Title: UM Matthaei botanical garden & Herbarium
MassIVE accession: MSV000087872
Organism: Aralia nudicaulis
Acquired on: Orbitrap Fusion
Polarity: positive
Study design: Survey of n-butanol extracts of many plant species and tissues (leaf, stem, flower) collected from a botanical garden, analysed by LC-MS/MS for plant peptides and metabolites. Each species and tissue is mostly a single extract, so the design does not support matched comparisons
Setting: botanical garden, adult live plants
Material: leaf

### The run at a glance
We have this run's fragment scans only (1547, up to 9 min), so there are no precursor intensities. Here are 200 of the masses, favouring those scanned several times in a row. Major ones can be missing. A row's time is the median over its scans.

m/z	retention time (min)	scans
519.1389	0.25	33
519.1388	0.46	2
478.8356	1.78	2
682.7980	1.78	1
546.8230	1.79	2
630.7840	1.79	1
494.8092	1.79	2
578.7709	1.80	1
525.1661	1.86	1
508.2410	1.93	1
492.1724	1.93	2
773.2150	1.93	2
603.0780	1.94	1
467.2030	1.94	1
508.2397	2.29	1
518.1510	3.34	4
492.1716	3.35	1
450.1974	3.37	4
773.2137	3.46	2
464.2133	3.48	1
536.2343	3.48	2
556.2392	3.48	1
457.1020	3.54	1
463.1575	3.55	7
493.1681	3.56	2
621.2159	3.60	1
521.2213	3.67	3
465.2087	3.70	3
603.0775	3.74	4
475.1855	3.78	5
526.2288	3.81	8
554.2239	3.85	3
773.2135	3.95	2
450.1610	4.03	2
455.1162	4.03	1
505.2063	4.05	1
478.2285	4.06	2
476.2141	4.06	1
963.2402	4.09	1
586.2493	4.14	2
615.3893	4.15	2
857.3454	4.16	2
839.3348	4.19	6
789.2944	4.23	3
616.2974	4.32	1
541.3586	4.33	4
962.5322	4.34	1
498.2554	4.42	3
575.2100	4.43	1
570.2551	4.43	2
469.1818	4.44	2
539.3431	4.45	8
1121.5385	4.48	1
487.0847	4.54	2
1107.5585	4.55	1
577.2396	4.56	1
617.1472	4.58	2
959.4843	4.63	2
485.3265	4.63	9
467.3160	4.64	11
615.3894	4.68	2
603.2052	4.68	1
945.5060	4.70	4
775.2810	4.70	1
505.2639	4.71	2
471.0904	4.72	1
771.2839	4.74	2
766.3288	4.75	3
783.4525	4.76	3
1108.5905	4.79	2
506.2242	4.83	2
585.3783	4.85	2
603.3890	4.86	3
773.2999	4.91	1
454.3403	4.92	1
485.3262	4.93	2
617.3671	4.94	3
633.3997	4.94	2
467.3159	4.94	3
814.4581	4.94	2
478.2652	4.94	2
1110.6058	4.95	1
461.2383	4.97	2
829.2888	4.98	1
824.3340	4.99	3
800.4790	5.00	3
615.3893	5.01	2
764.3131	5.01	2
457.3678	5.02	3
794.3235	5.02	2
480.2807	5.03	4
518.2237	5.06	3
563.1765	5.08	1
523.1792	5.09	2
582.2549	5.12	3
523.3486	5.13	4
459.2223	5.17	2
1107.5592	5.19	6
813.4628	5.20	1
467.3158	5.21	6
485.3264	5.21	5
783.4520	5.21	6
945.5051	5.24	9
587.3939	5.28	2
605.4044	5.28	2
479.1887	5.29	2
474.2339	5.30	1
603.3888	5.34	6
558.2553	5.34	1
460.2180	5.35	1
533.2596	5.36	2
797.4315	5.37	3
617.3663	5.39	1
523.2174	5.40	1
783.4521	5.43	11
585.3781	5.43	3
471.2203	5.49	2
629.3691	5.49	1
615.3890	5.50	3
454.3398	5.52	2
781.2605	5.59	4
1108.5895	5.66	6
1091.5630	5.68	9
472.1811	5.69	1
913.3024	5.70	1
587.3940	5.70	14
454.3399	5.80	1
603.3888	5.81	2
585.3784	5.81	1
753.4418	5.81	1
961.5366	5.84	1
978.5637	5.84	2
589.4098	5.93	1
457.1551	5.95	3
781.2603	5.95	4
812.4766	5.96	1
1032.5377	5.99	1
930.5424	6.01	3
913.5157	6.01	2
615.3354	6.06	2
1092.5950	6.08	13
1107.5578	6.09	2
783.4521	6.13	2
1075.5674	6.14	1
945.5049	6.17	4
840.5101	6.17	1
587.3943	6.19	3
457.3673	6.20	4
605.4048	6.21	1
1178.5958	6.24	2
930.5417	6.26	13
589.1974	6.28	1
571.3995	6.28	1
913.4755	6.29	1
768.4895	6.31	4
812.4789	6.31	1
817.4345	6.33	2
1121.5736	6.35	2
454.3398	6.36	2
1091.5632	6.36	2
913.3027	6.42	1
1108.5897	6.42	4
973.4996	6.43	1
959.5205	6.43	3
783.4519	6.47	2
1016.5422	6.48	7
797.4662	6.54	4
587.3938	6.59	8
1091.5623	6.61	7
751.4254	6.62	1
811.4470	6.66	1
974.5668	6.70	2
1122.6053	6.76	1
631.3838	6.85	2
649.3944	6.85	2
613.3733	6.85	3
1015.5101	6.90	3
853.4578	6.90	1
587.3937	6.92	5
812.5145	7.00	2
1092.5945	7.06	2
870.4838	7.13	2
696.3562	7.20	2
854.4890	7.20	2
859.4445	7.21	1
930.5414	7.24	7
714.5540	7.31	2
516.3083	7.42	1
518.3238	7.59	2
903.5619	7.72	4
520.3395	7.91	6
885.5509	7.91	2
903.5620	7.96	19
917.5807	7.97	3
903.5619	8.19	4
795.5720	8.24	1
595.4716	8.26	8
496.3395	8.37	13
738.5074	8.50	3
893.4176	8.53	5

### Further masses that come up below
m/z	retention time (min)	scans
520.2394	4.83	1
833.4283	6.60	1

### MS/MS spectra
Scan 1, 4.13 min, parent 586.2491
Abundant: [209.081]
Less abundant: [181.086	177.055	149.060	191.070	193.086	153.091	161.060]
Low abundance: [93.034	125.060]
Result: Tentatively Citrusin B, COc1cc(C(O)C(CO)Oc2c(OC)cc(C=CCO)cc2OC)ccc1OC1OC(CO)C(O)C(O)C1O or a related isomer (C27H36O13, [M+NH4]+). Estimated probability 0.52.
Peaks: 93.034 C6H5O+ | 149.060 C9H9O2+ | 153.091 C9H13O2+ | 161.060 C10H9O2+ | 177.055 C10H9O3+ | 181.086 C10H13O3+ | 191.070 C11H11O3+ | 193.086 C11H13O3+ | 209.081 C11H13O4+
Chance of each structure for C27H36O13 [M+NH4]+: Citrusin B, COc1cc(C(O)C(CO)Oc2c(OC)cc(C=CCO)cc2OC)ccc1OC1OC(CO)C(O)C(O)C1O, p=0.30 | Guaiacylglycerol beta-sinapyl ether 7-O-glucoside, COc1cc(C(OC2OC(CO)C(O)C(O)C2O)C(CO)Oc2c(OC)cc(C=CCO)cc2OC)ccc1O, p=0.11 | COc1cc(C(O)C(CO)Oc2c(OC)cc(C=CCOC3OC(CO)C(O)C(O)C3O)cc2OC)ccc1O, p=0.03 | not listed, p=0.56

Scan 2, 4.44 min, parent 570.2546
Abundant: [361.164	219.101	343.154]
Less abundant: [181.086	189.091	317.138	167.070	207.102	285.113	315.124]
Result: Tentatively COc1cc(C2Oc3c(OC)cc(CCCO)cc3C2COC2OC(CO)C(O)C(O)C2O)cc(OC)c1O or a related isomer (C27H36O12, [M+NH4]+). Estimated probability 0.52.
Peaks: 167.070 C9H11O3+ | 181.086 C10H13O3+ | 189.091 C12H13O2+ | 207.102 C12H15O3+ | 219.101 C13H15O3+ | 285.113 C17H17O4+ | 315.124 C18H19O5+ | 317.138 C18H21O5+ | 343.154 C20H23O5+ | 361.164 C20H25O6+

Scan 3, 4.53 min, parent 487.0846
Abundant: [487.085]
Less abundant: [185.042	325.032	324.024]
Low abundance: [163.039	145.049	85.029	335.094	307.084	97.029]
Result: Hyperoside, O=c1c(OC2OC(CO)C(O)C(O)C2O)c(-c2ccc(O)c(O)c2)oc2cc(O)cc(O)c12 or a close isomer (C21H20O12, [M+Na]+). Estimated probability 0.94. Class: Flavonoids.
Peaks: 85.029 C4H5O2+ | 163.039 C9H7O3+ | 185.042 C6H10NaO5+ | 324.024 C15H9NaO7+• | 325.032 C15H10NaO7+ | 487.085 C21H20NaO12+ precursor
Chance of each structure for C21H20O12 [M+Na]+: Hyperoside, O=c1c(OC2OC(CO)C(O)C(O)C2O)c(-c2ccc(O)c(O)c2)oc2cc(O)cc(O)c12, p=0.30 | Isoquercitroside, O=c1c(OC2OC(C(O)CO)C(O)C2O)c(-c2ccc(O)c(O)c2)oc2cc(O)cc(O)c12, p=0.09 | O=c1c(OC2OC(CO)C(O)C(O)C2O)c(-c2cc(O)cc(O)c2)oc2cc(O)cc(O)c12, p=0.03 | not listed, p=0.58

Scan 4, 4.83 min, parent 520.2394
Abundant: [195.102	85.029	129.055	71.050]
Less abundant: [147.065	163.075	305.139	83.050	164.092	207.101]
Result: Tentatively C=CCc1cc(OC)c(OC2OC(COC3OC(C)C(O)C(O)C3O)C(O)C(O)C2O)c(OC)c1 or a related isomer (C23H34O12, [M+NH4]+). Estimated probability 0.52. Class: Organooxygen compounds.
Peaks: 71.050 C4H7O+ | 83.050 C5H7O+ | 85.029 C4H5O2+ | 129.055 C6H9O3+ | 147.065 C6H11O4+ | 163.075 C10H11O2+ | 164.092 C6H14NO4+ | 195.102 C11H15O3+ | 207.101 C12H15O3+
Chance of each structure for C23H34O12 [M+NH4]+: C=CCc1cc(OC)c(OC2OC(COC3OC(C)C(O)C(O)C3O)C(O)C(O)C2O)c(OC)c1, p=0.38 | not listed, p=0.62

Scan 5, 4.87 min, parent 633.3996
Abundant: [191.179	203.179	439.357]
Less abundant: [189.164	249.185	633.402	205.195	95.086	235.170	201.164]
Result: Calenduloside E, CC1(C)CCC2(C(=O)O)CCC3(C)C(=CCC4C5(C)CCC(OC6OC(C(=O)O)C(O)C(O)C6O)C(C)(C)C5CCC43C)C2C1 or a close isomer (C36H56O9, [M+H]+). Estimated probability 0.93.
Peaks: 95.086 C7H11+ | 205.195 C15H25+ | 235.170 C15H23O2+ | 249.185 C16H25O2+ | 439.357 C30H47O2+ | 633.402 C36H57O9+ precursor
Chance of each structure for C36H56O9 [M+H]+: Calenduloside E, CC1(C)CCC2(C(=O)O)CCC3(C)C(=CCC4C5(C)CCC(OC6OC(C(=O)O)C(O)C(O)C6O)C(C)(C)C5CCC43C)C2C1, p=0.29 | CC1CCC2(C(=O)O)CCC3(C)C(=CCC4C5(C)CCC(OC(=O)C(O)C(O)C(O)C(O)C=O)C(C)(C)C5CCC43C)C2C1C, p=0.17 | not listed, p=0.54

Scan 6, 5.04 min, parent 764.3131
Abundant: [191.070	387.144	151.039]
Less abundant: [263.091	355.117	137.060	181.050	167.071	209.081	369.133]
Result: Tentatively COc1cc(C2OC(c3cc(OC)c(OC(CO)C(O)c4ccc(OC5OC(CO)C(O)C(O)C5O)c(OC)c4)c(OC)c3)C3COCC23)ccc1O or a related isomer (C37H46O16, [M+NH4]+). Estimated probability 0.52. Class: Lignan glycosides.
Peaks: 137.060 C8H9O2+ | 151.039 C8H7O3+ | 167.071 C9H11O3+ | 181.050 C9H9O4+ | 191.070 C11H11O3+ | 209.081 C11H13O4+ | 263.091 C14H15O5+ | 355.117 C20H19O6+ | 369.133 C21H21O6+ | 387.144 C21H23O7+

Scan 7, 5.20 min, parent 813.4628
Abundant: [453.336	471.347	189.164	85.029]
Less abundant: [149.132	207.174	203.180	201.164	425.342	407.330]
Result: [M+H]+ of C42H68O15; probably 3-Glu-28-Glu-Bayogenin (NMR), CC1(C)CCC2(C(=O)OC3OC(CO)C(O)C(O)C3O)CCC3(C)C(=CCC4C5(C)CC(O)C(OC6OC(CO)C(O)C(O)C6O)C(C)(CO)C5CCC43C)C2C1 or a near isomer. Estimated probability 0.74.
Peaks: 85.029 C4H5O2+ | 207.174 C14H23O+ | 407.330 C29H43O+ | 425.342 C29H45O2+ | 453.336 C30H45O3+ | 471.347 C30H47O4+

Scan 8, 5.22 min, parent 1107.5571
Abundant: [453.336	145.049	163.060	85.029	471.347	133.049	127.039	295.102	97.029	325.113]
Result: Tentatively CC1(C)CCC2(C(=O)OC3OC(COC4OCC(O)C(O)C4O)C(O)C(OC4OC(CO)C(O)C(O)C4O)C3OC3OC(CO)C(O)C(O)C3O)CCC3(C)C(=CCC4C5(C)CC(O)C(O)C(C)(CO)C5CCC43C)C2C1 or a related isomer (C53H86O24, [M+H]+). Estimated probability 0.52. Class: Prenol lipids.
Peaks: 85.029 C4H5O2+ | 97.029 C5H5O2+ | 133.049 C5H9O4+ | 163.060 C6H11O5+ | 295.102 C11H19O9+ | 325.113 C12H21O10+ | 453.336 C30H45O3+ | 471.347 C30H47O4+

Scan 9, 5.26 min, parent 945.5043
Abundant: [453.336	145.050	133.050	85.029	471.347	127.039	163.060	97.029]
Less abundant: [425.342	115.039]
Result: Tentatively CC1(C)CCC2(C(=O)OC3OC(COC4OCC(O)C(O)C4O)C(O)C(O)C3OC3OC(CO)C(O)C(O)C3O)CCC3(C)C(=CCC4C5(C)CC(O)C(O)C(C)(CO)C5CCC43C)C2C1 or a related isomer (C47H76O19, [M+H]+). Estimated probability 0.52.
Peaks: 85.029 C4H5O2+ | 97.029 C5H5O2+ | 115.039 C5H7O3+ | 133.050 C5H9O4+ | 163.060 C6H11O5+ | 425.342 C29H45O2+ | 453.336 C30H45O3+ | 471.347 C30H47O4+

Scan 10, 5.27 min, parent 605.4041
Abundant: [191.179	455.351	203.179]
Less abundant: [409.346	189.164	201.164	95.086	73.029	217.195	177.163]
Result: [M+H]+ of C35H56O8; probably ziyuglycoside II, CC1CCC2(C(=O)O)CCC3(C)C(=CCC4C5(C)CCC(OC6OCC(O)C(O)C6O)C(C)(C)C5CCC43C)C2C1(C)O or a near isomer. Estimated probability 0.77.
Peaks: 73.029 C3H5O2+ | 95.086 C7H11+ | 217.195 C16H25+ | 409.346 C29H45O+ | 455.351 C30H47O3+
Chance of each structure for C35H56O8 [M+H]+: ziyuglycoside II, CC1CCC2(C(=O)O)CCC3(C)C(=CCC4C5(C)CCC(OC6OCC(O)C(O)C6O)C(C)(C)C5CCC43C)C2C1(C)O, p=0.18 | CC1(C)CCC2(C(=O)O)CCC3(C)C(=CCC4C5(C)CCC(OC6OCC(O)C(O)C6O)C(C)(C)C5CCC43C)C2C1O, p=0.07 | not listed, p=0.75

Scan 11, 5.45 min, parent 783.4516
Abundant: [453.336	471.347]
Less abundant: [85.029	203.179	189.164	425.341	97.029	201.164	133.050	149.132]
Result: [M+H]+ of C41H66O14; probably 3-Ara-28-Glc-Bayogenin, CC1(C)CCC2(C(=O)OC3OC(CO)C(O)C(O)C3O)CCC3(C)C(=CCC4C5(C)CC(O)C(OC6OCC(O)C(O)C6O)C(C)(CO)C5CCC43C)C2C1 or a near isomer. Estimated probability 0.79. Class: Prenol lipids.
Peaks: 85.029 C4H5O2+ | 97.029 C5H5O2+ | 133.050 C5H9O4+ | 425.341 C29H45O2+ | 453.336 C30H45O3+ | 471.347 C30H47O4+

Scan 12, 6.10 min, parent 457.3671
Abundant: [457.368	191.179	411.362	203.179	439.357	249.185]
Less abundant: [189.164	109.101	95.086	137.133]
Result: C30H48O3, [M+H]+: Oleanolic acid or an isomer (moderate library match). CC1(C)CCC2(C(=O)O)CCC3(C)C(=CCC4C5(C)CCC(O)C(C)(C)C5CCC43C)C2C1 The isomer Ursolic acid (CC1CCC2(C(=O)O)CCC3(C)C(=CCC4C5(C)CCC(O)C(C)(C)C5CCC43C)C2C1C) fits about as well.
Peaks: 95.086 C7H11+ | 109.101 C8H13+ | 249.185 C16H25O2+ | 411.362 C29H47O+ (loss of CH2O2) | 439.357 C30H47O2+ (loss of H2O) | 457.368 C30H49O3+ precursor

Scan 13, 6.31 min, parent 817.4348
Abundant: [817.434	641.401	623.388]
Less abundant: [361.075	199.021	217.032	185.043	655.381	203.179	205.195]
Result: [M+Na]+ of C42H66O14; probably Wedelin, CC1(C)CCC2(C(=O)OC3OC(CO)C(O)C(O)C3O)CCC3(C)C(=CCC4C5(C)CCC(OC6OC(C(=O)O)C(O)C(O)C6O)C(C)(C)C5CCC43C)C2C1 or a near isomer. Estimated probability 0.74.
Peaks: 185.043 C6H10NaO5+ | 199.021 C6H8NaO6+ | 205.195 C15H25+ | 217.032 C6H10NaO7+ | 361.075 C12H18NaO11+ | 641.401 C36H58NaO8+ | 655.381 C36H56NaO9+ | 817.434 C42H66NaO14+ precursor
Chance of each structure for C42H66O14 [M+Na]+: Wedelin, CC1(C)CCC2(C(=O)OC3OC(CO)C(O)C(O)C3O)CCC3(C)C(=CCC4C5(C)CCC(OC6OC(C(=O)O)C(O)C(O)C6O)C(C)(C)C5CCC43C)C2C1, p=0.07 | CC1CCC2(C(=O)OC3OC(CO)C(O)C(O)C3O)CCC3(C)C(=CCC4C5(C)CCC(OC6OC(C(=O)O)C(O)C(O)C6O)C(C)(C)C5CCC43C)C2C1C, p=0.04 | not listed, p=0.89

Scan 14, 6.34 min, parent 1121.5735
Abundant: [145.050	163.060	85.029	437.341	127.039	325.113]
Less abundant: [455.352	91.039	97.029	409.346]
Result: Tentatively CC1(C)CCC2(C(=O)O)CCC3(C)C(=CCC4C5(C)CCC(OC6OC(CO)C(O)C(OC7OC(CO)C(O)C(OC8OC(CO)C(O)C(O)C8O)C7O)C6OC6OC(CO)C(O)C(O)C6O)C(C)(CO)C5CCC43C)C2C1 or a related isomer (C54H88O24, [M+H]+). Estimated probability 0.52.
Peaks: 85.029 C4H5O2+ | 91.039 C3H7O3+ | 97.029 C5H5O2+ | 163.060 C6H11O5+ | 325.113 C12H21O10+ | 409.346 C29H45O+ | 437.341 C30H45O2+ | 455.352 C30H47O3+

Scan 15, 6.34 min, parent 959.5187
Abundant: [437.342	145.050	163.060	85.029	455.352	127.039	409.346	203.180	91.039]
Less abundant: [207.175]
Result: 3-Glu(1-2)Glu-28-Glu Hederagenin (NMR), CC1(C)CCC2(C(=O)OC3OC(CO)C(O)C(O)C3O)CCC3(C)C(=CCC4C5(C)CCC(OC6OC(CO)C(O)C(O)C6OC6OC(CO)C(O)C(O)C6O)C(C)(CO)C5CCC43C)C2C1 or a close isomer (C48H78O19, [M+H]+). Estimated probability 0.92. Class: Prenol lipids.
Peaks: 85.029 C4H5O2+ | 91.039 C3H7O3+ | 163.060 C6H11O5+ | 207.175 C14H23O+ | 409.346 C29H45O+ | 437.342 C30H45O2+ | 455.352 C30H47O3+

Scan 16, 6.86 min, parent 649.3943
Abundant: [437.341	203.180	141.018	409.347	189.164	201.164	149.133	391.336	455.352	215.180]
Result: CC1(C)CCC2(C(=O)O)CCC3(C)C(=CCC4C5(C)CCC(OC6OC(C(=O)O)C(O)C(O)C6O)C(C)(CO)C5CCC43C)C2C1 or a close isomer (C36H56O10, [M+H]+). Estimated probability 0.92.
Peaks: 141.018 C6H5O4+ | 215.180 C16H23+ | 391.336 C29H43+ | 409.347 C29H45O+ | 437.341 C30H45O2+ | 455.352 C30H47O3+
Chance of each structure for C36H56O10 [M+H]+: CC1(C)CCC2(C(=O)O)CCC3(C)C(=CCC4C5(C)CCC(OC6OC(C(=O)O)C(O)C(O)C6O)C(C)(CO)C5CCC43C)C2C1, p=0.32 | not listed, p=0.68

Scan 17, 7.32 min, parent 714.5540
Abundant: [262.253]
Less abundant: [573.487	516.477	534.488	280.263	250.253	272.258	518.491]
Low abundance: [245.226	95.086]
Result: Tentatively the lipid HexCer 34:2;O3 (C40H75NO9, [M+H]+). Estimated probability 0.63.
Peaks: 95.086 C7H11+ | 245.226 C18H29+ | 250.253 C17H32N+ | 262.253 C18H32N+ | 272.258 C16H34NO2+ | 280.263 C18H34NO+ | 516.477 C34H62NO2+ | 518.491 C34H64NO2+ | 534.488 C34H64NO3+ | 573.487 C37H65O4+

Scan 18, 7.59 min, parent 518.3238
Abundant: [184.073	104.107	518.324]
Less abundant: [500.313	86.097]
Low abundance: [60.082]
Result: [M+H]+ of LPC 18:3, C26H48NO7P (rule-based lipid annotation). The chain is known only by its carbons and double bonds.
Peaks: 86.097 C5H12N+ | 104.107 C5H14NO+ | 184.073 C5H15NO4P+ | 500.313 C26H47NO6P+ (loss of H2O) | 518.324 C26H49NO7P+ precursor

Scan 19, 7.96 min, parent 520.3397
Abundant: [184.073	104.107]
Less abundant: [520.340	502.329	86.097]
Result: [M+H]+ of LPC 18:2, C26H50NO7P (rule-based lipid annotation). Double-bond position and branching are not determined.
Peaks: 86.097 C5H12N+ | 104.107 C5H14NO+ | 184.073 C5H15NO4P+ | 502.329 C26H49NO6P+ (loss of H2O) | 520.340 C26H51NO7P+ precursor

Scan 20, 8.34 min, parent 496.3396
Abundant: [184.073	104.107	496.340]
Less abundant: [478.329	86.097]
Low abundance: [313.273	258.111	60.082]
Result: LPC 16:0, C24H50NO7P, [M+H]+; lysophosphatidylcholine by its class-specific fragments. The spectrum gives chain length, not branching or attachment site.
Peaks: 86.097 C5H12N+ | 104.107 C5H14NO+ | 184.073 C5H15NO4P+ | 478.329 C24H49NO6P+ (loss of H2O) | 496.340 C24H51NO7P+ precursor

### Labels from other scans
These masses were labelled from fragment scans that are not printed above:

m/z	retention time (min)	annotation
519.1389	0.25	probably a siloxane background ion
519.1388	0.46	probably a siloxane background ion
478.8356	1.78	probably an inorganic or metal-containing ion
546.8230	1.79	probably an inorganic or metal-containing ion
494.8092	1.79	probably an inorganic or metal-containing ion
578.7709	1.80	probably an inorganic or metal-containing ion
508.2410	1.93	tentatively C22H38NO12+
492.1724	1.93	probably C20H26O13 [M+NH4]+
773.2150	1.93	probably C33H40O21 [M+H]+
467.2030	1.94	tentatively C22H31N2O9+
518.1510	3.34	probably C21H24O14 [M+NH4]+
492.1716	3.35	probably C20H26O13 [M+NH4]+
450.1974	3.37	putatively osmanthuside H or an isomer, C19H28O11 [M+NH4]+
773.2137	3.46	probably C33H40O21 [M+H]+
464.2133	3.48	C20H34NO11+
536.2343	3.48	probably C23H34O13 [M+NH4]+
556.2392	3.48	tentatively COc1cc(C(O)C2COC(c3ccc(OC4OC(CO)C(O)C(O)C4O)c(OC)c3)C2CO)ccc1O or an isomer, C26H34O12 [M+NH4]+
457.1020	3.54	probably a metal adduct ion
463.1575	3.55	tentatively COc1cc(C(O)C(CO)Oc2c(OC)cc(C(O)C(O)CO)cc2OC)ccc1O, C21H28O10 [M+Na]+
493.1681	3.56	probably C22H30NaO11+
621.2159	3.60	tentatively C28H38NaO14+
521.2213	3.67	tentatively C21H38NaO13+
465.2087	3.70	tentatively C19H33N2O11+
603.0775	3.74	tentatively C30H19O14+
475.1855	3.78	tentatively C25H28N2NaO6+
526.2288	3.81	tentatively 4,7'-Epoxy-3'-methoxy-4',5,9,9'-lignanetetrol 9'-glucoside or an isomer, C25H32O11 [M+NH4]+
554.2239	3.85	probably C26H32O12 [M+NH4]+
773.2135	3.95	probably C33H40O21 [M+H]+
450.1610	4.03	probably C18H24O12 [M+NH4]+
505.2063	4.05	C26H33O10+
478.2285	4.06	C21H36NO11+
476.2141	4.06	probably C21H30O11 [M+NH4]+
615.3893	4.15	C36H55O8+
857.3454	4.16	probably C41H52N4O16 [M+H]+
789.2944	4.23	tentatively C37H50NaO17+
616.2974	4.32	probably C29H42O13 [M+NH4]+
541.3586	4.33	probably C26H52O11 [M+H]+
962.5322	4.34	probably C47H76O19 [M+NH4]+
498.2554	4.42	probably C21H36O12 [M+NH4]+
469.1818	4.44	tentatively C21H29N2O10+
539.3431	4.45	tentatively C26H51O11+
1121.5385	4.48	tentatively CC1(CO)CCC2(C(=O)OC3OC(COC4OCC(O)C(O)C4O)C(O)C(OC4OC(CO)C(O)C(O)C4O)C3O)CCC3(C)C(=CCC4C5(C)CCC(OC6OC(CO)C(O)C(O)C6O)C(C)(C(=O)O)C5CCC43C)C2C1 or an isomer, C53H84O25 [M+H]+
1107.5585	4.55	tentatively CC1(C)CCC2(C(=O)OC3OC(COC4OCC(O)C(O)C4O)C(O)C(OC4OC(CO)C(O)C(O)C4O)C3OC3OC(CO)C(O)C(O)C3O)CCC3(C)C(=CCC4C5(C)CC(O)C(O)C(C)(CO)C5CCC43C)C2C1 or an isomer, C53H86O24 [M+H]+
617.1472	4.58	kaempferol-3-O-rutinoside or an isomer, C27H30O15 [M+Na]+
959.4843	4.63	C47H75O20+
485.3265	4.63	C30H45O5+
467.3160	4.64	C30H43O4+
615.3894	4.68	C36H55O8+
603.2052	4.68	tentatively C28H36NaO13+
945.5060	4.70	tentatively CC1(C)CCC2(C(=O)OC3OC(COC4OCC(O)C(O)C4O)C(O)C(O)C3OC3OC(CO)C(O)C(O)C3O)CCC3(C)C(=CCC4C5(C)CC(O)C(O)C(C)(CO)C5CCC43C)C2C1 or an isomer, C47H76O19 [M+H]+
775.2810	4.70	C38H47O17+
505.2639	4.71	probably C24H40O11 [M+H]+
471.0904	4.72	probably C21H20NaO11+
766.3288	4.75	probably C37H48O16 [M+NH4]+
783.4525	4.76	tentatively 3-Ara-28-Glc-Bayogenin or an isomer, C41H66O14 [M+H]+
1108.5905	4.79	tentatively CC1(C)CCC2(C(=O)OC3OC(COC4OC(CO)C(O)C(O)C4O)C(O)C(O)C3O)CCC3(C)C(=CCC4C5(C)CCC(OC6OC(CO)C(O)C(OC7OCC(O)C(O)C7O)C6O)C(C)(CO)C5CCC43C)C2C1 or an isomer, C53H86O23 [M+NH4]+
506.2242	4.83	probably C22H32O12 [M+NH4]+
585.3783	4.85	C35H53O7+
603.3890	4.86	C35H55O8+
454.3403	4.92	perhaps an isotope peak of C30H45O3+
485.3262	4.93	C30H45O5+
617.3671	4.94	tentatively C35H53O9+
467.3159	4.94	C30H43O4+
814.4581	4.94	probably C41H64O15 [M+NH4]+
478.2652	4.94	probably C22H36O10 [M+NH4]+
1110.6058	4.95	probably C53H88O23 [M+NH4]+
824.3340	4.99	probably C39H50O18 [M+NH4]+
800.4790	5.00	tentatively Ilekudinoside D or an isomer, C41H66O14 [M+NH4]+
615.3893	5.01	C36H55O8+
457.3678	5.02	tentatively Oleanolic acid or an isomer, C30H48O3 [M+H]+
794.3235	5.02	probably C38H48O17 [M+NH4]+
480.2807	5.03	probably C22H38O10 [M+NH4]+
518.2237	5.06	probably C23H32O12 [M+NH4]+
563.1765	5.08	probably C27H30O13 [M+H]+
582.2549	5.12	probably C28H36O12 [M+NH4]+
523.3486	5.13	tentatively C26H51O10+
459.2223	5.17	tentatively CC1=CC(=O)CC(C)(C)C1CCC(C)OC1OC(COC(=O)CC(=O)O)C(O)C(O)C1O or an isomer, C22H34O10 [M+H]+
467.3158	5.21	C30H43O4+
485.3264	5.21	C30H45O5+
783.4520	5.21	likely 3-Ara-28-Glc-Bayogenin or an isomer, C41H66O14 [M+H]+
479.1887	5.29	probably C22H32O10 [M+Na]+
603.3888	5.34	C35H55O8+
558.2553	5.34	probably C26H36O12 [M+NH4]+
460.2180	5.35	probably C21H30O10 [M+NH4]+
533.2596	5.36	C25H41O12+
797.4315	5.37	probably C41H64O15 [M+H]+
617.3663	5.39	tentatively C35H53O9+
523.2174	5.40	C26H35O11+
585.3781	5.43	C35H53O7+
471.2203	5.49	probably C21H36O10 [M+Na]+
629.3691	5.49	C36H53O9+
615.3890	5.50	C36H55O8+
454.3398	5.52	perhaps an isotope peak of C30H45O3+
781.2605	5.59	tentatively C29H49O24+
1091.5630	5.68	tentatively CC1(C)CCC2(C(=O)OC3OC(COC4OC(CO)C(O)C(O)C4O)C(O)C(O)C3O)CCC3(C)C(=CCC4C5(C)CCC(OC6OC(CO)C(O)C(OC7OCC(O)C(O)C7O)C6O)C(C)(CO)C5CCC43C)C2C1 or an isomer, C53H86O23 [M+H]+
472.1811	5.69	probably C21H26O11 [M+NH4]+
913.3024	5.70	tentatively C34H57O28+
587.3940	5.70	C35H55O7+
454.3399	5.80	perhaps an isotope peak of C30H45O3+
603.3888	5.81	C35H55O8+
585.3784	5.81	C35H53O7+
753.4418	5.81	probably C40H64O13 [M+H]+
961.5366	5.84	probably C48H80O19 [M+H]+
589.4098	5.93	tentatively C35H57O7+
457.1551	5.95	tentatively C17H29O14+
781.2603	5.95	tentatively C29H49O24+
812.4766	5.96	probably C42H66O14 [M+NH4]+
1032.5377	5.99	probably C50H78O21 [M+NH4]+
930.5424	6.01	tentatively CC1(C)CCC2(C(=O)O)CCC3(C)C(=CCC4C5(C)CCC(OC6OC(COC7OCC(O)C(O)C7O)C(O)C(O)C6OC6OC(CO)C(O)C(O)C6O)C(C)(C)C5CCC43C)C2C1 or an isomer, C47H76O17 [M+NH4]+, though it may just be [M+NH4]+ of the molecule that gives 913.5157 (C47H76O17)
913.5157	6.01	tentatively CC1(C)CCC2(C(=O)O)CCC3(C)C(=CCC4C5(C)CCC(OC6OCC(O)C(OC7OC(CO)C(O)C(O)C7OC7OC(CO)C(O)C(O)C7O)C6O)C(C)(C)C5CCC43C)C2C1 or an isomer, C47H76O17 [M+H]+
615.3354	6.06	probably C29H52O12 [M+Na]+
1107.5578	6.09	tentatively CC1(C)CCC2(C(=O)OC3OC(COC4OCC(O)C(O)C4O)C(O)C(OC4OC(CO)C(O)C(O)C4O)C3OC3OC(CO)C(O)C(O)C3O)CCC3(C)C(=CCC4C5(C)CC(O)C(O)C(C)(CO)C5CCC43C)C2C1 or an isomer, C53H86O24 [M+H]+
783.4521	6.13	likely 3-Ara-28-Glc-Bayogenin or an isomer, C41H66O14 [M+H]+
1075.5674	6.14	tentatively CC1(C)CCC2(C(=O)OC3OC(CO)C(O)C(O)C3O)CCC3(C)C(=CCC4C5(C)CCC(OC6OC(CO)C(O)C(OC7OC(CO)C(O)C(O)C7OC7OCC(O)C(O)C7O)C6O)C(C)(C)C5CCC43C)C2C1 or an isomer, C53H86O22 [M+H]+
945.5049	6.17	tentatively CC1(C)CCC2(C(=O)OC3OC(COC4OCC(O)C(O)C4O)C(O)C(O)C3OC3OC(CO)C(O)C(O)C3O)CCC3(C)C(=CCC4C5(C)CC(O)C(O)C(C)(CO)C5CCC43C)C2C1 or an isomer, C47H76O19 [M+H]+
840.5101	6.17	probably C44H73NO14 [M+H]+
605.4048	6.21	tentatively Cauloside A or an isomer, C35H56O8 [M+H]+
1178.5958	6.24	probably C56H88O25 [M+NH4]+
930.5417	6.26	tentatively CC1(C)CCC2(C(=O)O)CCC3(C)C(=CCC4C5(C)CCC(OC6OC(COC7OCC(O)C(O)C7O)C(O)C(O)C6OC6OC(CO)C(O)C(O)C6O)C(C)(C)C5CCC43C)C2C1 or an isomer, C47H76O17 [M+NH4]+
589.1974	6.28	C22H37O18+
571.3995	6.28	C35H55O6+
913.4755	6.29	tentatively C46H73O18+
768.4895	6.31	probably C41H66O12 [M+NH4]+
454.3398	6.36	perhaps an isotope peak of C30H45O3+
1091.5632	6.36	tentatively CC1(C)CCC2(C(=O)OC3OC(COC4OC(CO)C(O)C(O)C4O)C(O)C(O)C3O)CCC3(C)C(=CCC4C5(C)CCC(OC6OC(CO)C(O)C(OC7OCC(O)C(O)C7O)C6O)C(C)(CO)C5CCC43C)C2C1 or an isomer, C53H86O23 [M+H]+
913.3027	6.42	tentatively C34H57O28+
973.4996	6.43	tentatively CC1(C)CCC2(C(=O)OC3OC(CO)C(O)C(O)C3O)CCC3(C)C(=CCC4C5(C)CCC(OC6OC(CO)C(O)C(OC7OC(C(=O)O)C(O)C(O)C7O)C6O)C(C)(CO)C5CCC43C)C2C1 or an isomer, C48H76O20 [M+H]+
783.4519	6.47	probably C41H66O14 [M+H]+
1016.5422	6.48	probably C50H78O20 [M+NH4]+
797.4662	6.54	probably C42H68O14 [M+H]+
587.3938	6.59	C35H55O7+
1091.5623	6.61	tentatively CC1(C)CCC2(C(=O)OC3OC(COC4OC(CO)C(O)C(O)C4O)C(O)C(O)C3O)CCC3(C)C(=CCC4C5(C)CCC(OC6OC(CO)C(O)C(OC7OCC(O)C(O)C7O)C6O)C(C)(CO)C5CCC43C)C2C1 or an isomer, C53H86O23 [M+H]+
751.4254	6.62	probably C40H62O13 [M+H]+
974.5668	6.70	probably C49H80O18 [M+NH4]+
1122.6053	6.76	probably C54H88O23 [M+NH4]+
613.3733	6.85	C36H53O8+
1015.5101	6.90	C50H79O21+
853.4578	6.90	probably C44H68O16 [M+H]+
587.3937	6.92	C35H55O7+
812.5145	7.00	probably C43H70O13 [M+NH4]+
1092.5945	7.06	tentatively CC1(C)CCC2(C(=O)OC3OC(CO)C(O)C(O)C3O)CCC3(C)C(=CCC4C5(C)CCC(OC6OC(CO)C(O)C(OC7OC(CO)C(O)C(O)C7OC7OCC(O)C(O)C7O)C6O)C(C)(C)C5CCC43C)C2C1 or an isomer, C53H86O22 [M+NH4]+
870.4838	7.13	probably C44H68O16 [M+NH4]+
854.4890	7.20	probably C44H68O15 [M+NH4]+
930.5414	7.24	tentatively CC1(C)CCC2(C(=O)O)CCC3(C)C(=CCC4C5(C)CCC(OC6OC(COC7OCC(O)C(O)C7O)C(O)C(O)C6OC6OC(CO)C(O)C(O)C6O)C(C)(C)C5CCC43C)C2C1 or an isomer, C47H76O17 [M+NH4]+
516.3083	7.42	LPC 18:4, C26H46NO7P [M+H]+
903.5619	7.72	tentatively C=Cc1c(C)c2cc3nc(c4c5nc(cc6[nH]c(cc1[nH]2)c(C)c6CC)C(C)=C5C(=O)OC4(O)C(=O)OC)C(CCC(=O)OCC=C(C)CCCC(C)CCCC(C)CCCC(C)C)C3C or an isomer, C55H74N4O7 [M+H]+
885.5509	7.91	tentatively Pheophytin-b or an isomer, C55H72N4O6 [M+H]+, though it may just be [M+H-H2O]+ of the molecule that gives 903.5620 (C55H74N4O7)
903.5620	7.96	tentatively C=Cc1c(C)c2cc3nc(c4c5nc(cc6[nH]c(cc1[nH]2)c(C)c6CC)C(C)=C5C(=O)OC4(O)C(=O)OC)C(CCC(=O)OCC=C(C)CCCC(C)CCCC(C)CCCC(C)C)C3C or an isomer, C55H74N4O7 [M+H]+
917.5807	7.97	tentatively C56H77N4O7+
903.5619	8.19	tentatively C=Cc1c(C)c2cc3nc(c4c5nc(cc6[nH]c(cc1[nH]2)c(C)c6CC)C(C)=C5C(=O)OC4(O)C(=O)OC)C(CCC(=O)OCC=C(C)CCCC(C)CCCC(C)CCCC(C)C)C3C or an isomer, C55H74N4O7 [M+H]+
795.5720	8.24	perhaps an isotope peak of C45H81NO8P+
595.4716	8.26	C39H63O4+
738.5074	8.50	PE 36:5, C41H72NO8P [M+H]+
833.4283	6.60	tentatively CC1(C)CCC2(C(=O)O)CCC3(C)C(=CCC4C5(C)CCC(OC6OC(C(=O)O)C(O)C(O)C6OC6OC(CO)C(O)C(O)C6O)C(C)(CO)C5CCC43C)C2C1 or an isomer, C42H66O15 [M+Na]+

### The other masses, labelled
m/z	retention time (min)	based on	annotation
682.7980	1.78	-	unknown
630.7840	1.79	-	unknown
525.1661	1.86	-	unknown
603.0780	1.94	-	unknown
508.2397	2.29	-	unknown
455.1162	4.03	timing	probably [M+Na]+ of the molecule that gives 450.1610 (C18H24O12)
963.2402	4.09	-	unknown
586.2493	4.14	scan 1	tentatively Citrusin B or an isomer, C27H36O13 [M+NH4]+
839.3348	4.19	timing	probably [M+H-H2O]+ of the molecule that gives 857.3454 (C41H52N4O16)
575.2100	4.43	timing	probably [M+Na]+ of the molecule that gives 570.2551 (C27H36O12)
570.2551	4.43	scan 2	tentatively COc1cc(C2Oc3c(OC)cc(CCCO)cc3C2COC2OC(CO)C(O)C(O)C2O)cc(OC)c1O or an isomer, C27H36O12 [M+NH4]+
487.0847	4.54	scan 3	Hyperoside or an isomer, C21H20O12 [M+Na]+
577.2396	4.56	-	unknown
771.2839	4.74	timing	probably [M+Na]+ of the molecule that gives 766.3288 (C37H48O16)
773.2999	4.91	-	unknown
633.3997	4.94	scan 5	Calenduloside E or an isomer, C36H56O9 [M+H]+
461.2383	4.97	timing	probably [M+H]+ of the molecule that gives 478.2652 (C22H36O10)
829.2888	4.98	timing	probably [M+Na]+ of the molecule that gives 824.3340 (C39H50O18)
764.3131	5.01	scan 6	tentatively COc1cc(C2OC(c3cc(OC)c(OC(CO)C(O)c4ccc(OC5OC(CO)C(O)C(O)C5O)c(OC)c4)c(OC)c3)C3COCC23)ccc1O or an isomer, C37H46O16 [M+NH4]+
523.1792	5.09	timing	probably [M+Na]+ of the molecule that gives 518.2237 (C23H32O12)
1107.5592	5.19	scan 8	tentatively CC1(C)CCC2(C(=O)OC3OC(COC4OCC(O)C(O)C4O)C(O)C(OC4OC(CO)C(O)C(O)C4O)C3OC3OC(CO)C(O)C(O)C3O)CCC3(C)C(=CCC4C5(C)CC(O)C(O)C(C)(CO)C5CCC43C)C2C1 or an isomer, C53H86O24 [M+H]+
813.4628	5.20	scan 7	likely 3-Glu-28-Glu-Bayogenin (NMR) or an isomer, C42H68O15 [M+H]+
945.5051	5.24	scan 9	tentatively CC1(C)CCC2(C(=O)OC3OC(COC4OCC(O)C(O)C4O)C(O)C(O)C3OC3OC(CO)C(O)C(O)C3O)CCC3(C)C(=CCC4C5(C)CC(O)C(O)C(C)(CO)C5CCC43C)C2C1 or an isomer, C47H76O19 [M+H]+
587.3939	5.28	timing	probably [M+H-H2O]+ of the molecule that gives 605.4044 (likely ziyuglycoside II or an isomer)
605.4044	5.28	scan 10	likely ziyuglycoside II or an isomer, C35H56O8 [M+H]+
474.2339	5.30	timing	probably [M+NH4]+ of the molecule that gives 479.1887 (C22H32O10)
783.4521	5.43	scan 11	likely 3-Ara-28-Glc-Bayogenin or an isomer, C41H66O14 [M+H]+
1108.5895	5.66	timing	probably [M+NH4]+ of the molecule that gives 1091.5630 (C53H86O23)
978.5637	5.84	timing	probably [M+NH4]+ of the molecule that gives 961.5366 (C48H80O19)
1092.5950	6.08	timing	probably [M+NH4]+ of the molecule that gives 1075.5674 (C53H86O22)
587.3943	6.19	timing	probably [M+H-H2O]+ of the molecule that gives 605.4048 (tentatively Cauloside A or an isomer)
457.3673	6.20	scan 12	tentatively Oleanolic acid or an isomer, C30H48O3 [M+H]+
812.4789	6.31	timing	probably [M+NH4]+ of the molecule that gives 817.4345 (likely Wedelin or an isomer)
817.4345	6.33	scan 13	likely Wedelin or an isomer, C42H66O14 [M+Na]+
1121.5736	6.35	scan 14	tentatively CC1(C)CCC2(C(=O)O)CCC3(C)C(=CCC4C5(C)CCC(OC6OC(CO)C(O)C(OC7OC(CO)C(O)C(OC8OC(CO)C(O)C(O)C8O)C7O)C6OC6OC(CO)C(O)C(O)C6O)C(C)(CO)C5CCC43C)C2C1 or an isomer, C54H88O24 [M+H]+
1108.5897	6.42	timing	probably [M+NH4]+ of the molecule that gives 1091.5632 (C53H86O23)
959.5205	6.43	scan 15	3-Glu(1-2)Glu-28-Glu Hederagenin (NMR) or an isomer, C48H78O19 [M+H]+
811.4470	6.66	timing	probably [M+H]+ of the molecule that gives 833.4283 (C42H66O15)
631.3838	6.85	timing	probably [M+H-H2O]+ of the molecule that gives 649.3944 (C36H56O10)
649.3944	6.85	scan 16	CC1(C)CCC2(C(=O)O)CCC3(C)C(=CCC4C5(C)CCC(OC6OC(C(=O)O)C(O)C(O)C6O)C(C)(CO)C5CCC43C)C2C1 or an isomer, C36H56O10 [M+H]+
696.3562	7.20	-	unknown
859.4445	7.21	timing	probably [M+Na]+ of the molecule that gives 854.4890 (C44H68O15)
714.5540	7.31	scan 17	tentatively HexCer 34:2;O3, C40H75NO9 [M+H]+
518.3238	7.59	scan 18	LPC 18:3, C26H48NO7P [M+H]+
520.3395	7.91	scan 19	LPC 18:2, C26H50NO7P [M+H]+
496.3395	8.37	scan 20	LPC 16:0, C24H50NO7P [M+H]+
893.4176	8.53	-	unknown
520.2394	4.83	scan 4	tentatively C=CCc1cc(OC)c(OC2OC(COC3OC(C)C(O)C(O)C3O)C(O)C(O)C2O)c(OC)c1 or an isomer, C23H34O12 [M+NH4]+

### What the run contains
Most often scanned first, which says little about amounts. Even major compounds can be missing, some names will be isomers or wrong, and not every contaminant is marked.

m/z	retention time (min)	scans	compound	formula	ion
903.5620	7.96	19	tentatively C=Cc1c(C)c2cc3nc(c4c5nc(cc6[nH]c(cc1[nH]2)c(C)c6CC)C(C)=C5C(=O)OC4(O)C(=O)OC)C(CCC(=O)OCC=C(C)CCCC(C)CCCC(C)CCCC(C)C)C3C or an isomer	C55H74N4O7	[M+H]+
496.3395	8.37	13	LPC 16:0	C24H50NO7P	[M+H]+
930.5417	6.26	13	tentatively CC1(C)CCC2(C(=O)O)CCC3(C)C(=CCC4C5(C)CCC(OC6OC(COC7OCC(O)C(O)C7O)C(O)C(O)C6OC6OC(CO)C(O)C(O)C6O)C(C)(C)C5CCC43C)C2C1 or an isomer	C47H76O17	[M+NH4]+
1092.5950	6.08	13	tentatively CC1(C)CCC2(C(=O)OC3OC(CO)C(O)C(O)C3O)CCC3(C)C(=CCC4C5(C)CCC(OC6OC(CO)C(O)C(OC7OC(CO)C(O)C(O)C7OC7OCC(O)C(O)C7O)C6O)C(C)(C)C5CCC43C)C2C1 or an isomer	C53H86O22	probably [M+NH4]+
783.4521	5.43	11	likely 3-Ara-28-Glc-Bayogenin or an isomer	C41H66O14	[M+H]+
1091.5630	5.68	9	tentatively CC1(C)CCC2(C(=O)OC3OC(COC4OC(CO)C(O)C(O)C4O)C(O)C(O)C3O)CCC3(C)C(=CCC4C5(C)CCC(OC6OC(CO)C(O)C(OC7OCC(O)C(O)C7O)C6O)C(C)(CO)C5CCC43C)C2C1 or an isomer	C53H86O23	[M+H]+
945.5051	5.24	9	tentatively CC1(C)CCC2(C(=O)OC3OC(COC4OCC(O)C(O)C4O)C(O)C(O)C3OC3OC(CO)C(O)C(O)C3O)CCC3(C)C(=CCC4C5(C)CC(O)C(O)C(C)(CO)C5CCC43C)C2C1 or an isomer	C47H76O19	[M+H]+
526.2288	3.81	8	tentatively 4,7'-Epoxy-3'-methoxy-4',5,9,9'-lignanetetrol 9'-glucoside or an isomer	C25H32O11	[M+NH4]+
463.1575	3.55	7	tentatively COc1cc(C(O)C(CO)Oc2c(OC)cc(C(O)C(O)CO)cc2OC)ccc1O	C21H28O10	[M+Na]+
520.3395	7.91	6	LPC 18:2	C26H50NO7P	[M+H]+
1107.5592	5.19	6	tentatively CC1(C)CCC2(C(=O)OC3OC(COC4OCC(O)C(O)C4O)C(O)C(OC4OC(CO)C(O)C(O)C4O)C3OC3OC(CO)C(O)C(O)C3O)CCC3(C)C(=CCC4C5(C)CC(O)C(O)C(C)(CO)C5CCC43C)C2C1 or an isomer	C53H86O24	[M+H]+
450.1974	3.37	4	putatively osmanthuside H or an isomer	C19H28O11	[M+NH4]+
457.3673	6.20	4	tentatively Oleanolic acid or an isomer	C30H48O3	[M+H]+
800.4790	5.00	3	tentatively Ilekudinoside D or an isomer	C41H66O14	[M+NH4]+
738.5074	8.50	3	PE 36:5	C41H72NO8P	[M+H]+
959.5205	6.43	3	3-Glu(1-2)Glu-28-Glu Hederagenin (NMR) or an isomer	C48H78O19	[M+H]+
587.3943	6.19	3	tentatively Cauloside A or an isomer	C35H56O8	probably [M+H-H2O]+
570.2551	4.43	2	tentatively COc1cc(C2Oc3c(OC)cc(CCCO)cc3C2COC2OC(CO)C(O)C(O)C2O)cc(OC)c1O or an isomer	C27H36O12	[M+NH4]+
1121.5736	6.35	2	tentatively CC1(C)CCC2(C(=O)O)CCC3(C)C(=CCC4C5(C)CCC(OC6OC(CO)C(O)C(OC7OC(CO)C(O)C(OC8OC(CO)C(O)C(O)C8O)C7O)C6OC6OC(CO)C(O)C(O)C6O)C(C)(CO)C5CCC43C)C2C1 or an isomer	C54H88O24	[M+H]+
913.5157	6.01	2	tentatively CC1(C)CCC2(C(=O)O)CCC3(C)C(=CCC4C5(C)CCC(OC6OCC(O)C(OC7OC(CO)C(O)C(O)C7OC7OC(CO)C(O)C(O)C7O)C6O)C(C)(C)C5CCC43C)C2C1 or an isomer	C47H76O17	[M+H]+
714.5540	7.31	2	tentatively HexCer 34:2;O3	C40H75NO9	[M+H]+
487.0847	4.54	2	Hyperoside or an isomer	C21H20O12	[M+Na]+
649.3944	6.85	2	CC1(C)CCC2(C(=O)O)CCC3(C)C(=CCC4C5(C)CCC(OC6OC(C(=O)O)C(O)C(O)C6O)C(C)(CO)C5CCC43C)C2C1 or an isomer	C36H56O10	[M+H]+
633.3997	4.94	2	Calenduloside E or an isomer	C36H56O9	[M+H]+
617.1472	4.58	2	kaempferol-3-O-rutinoside or an isomer	C27H30O15	[M+Na]+
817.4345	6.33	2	likely Wedelin or an isomer	C42H66O14	[M+Na]+
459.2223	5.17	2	tentatively CC1=CC(=O)CC(C)(C)C1CCC(C)OC1OC(COC(=O)CC(=O)O)C(O)C(O)C1O or an isomer	C22H34O10	[M+H]+
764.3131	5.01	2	tentatively COc1cc(C2OC(c3cc(OC)c(OC(CO)C(O)c4ccc(OC5OC(CO)C(O)C(O)C5O)c(OC)c4)c(OC)c3)C3COCC23)ccc1O or an isomer	C37H46O16	[M+NH4]+
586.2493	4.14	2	tentatively Citrusin B or an isomer	C27H36O13	[M+NH4]+
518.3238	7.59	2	LPC 18:3	C26H48NO7P	[M+H]+
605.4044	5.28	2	likely ziyuglycoside II or an isomer	C35H56O8	[M+H]+
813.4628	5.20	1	likely 3-Glu-28-Glu-Bayogenin (NMR) or an isomer	C42H68O15	[M+H]+
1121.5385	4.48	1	tentatively CC1(CO)CCC2(C(=O)OC3OC(COC4OCC(O)C(O)C4O)C(O)C(OC4OC(CO)C(O)C(O)C4O)C3O)CCC3(C)C(=CCC4C5(C)CCC(OC6OC(CO)C(O)C(O)C6O)C(C)(C(=O)O)C5CCC43C)C2C1 or an isomer	C53H84O25	[M+H]+
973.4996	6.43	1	tentatively CC1(C)CCC2(C(=O)OC3OC(CO)C(O)C(O)C3O)CCC3(C)C(=CCC4C5(C)CCC(OC6OC(CO)C(O)C(OC7OC(C(=O)O)C(O)C(O)C7O)C6O)C(C)(CO)C5CCC43C)C2C1 or an isomer	C48H76O20	[M+H]+
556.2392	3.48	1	tentatively COc1cc(C(O)C2COC(c3ccc(OC4OC(CO)C(O)C(O)C4O)c(OC)c3)C2CO)ccc1O or an isomer	C26H34O12	[M+NH4]+
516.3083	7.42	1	LPC 18:4	C26H46NO7P	[M+H]+
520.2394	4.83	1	tentatively C=CCc1cc(OC)c(OC2OC(COC3OC(C)C(O)C(O)C3O)C(O)C(O)C2O)c(OC)c1 or an isomer	C23H34O12	[M+NH4]+
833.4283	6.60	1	tentatively CC1(C)CCC2(C(=O)O)CCC3(C)C(=CCC4C5(C)CCC(OC6OC(C(=O)O)C(O)C(O)C6OC6OC(CO)C(O)C(O)C6O)C(C)(CO)C5CCC43C)C2C1 or an isomer	C42H66O15	[M+Na]+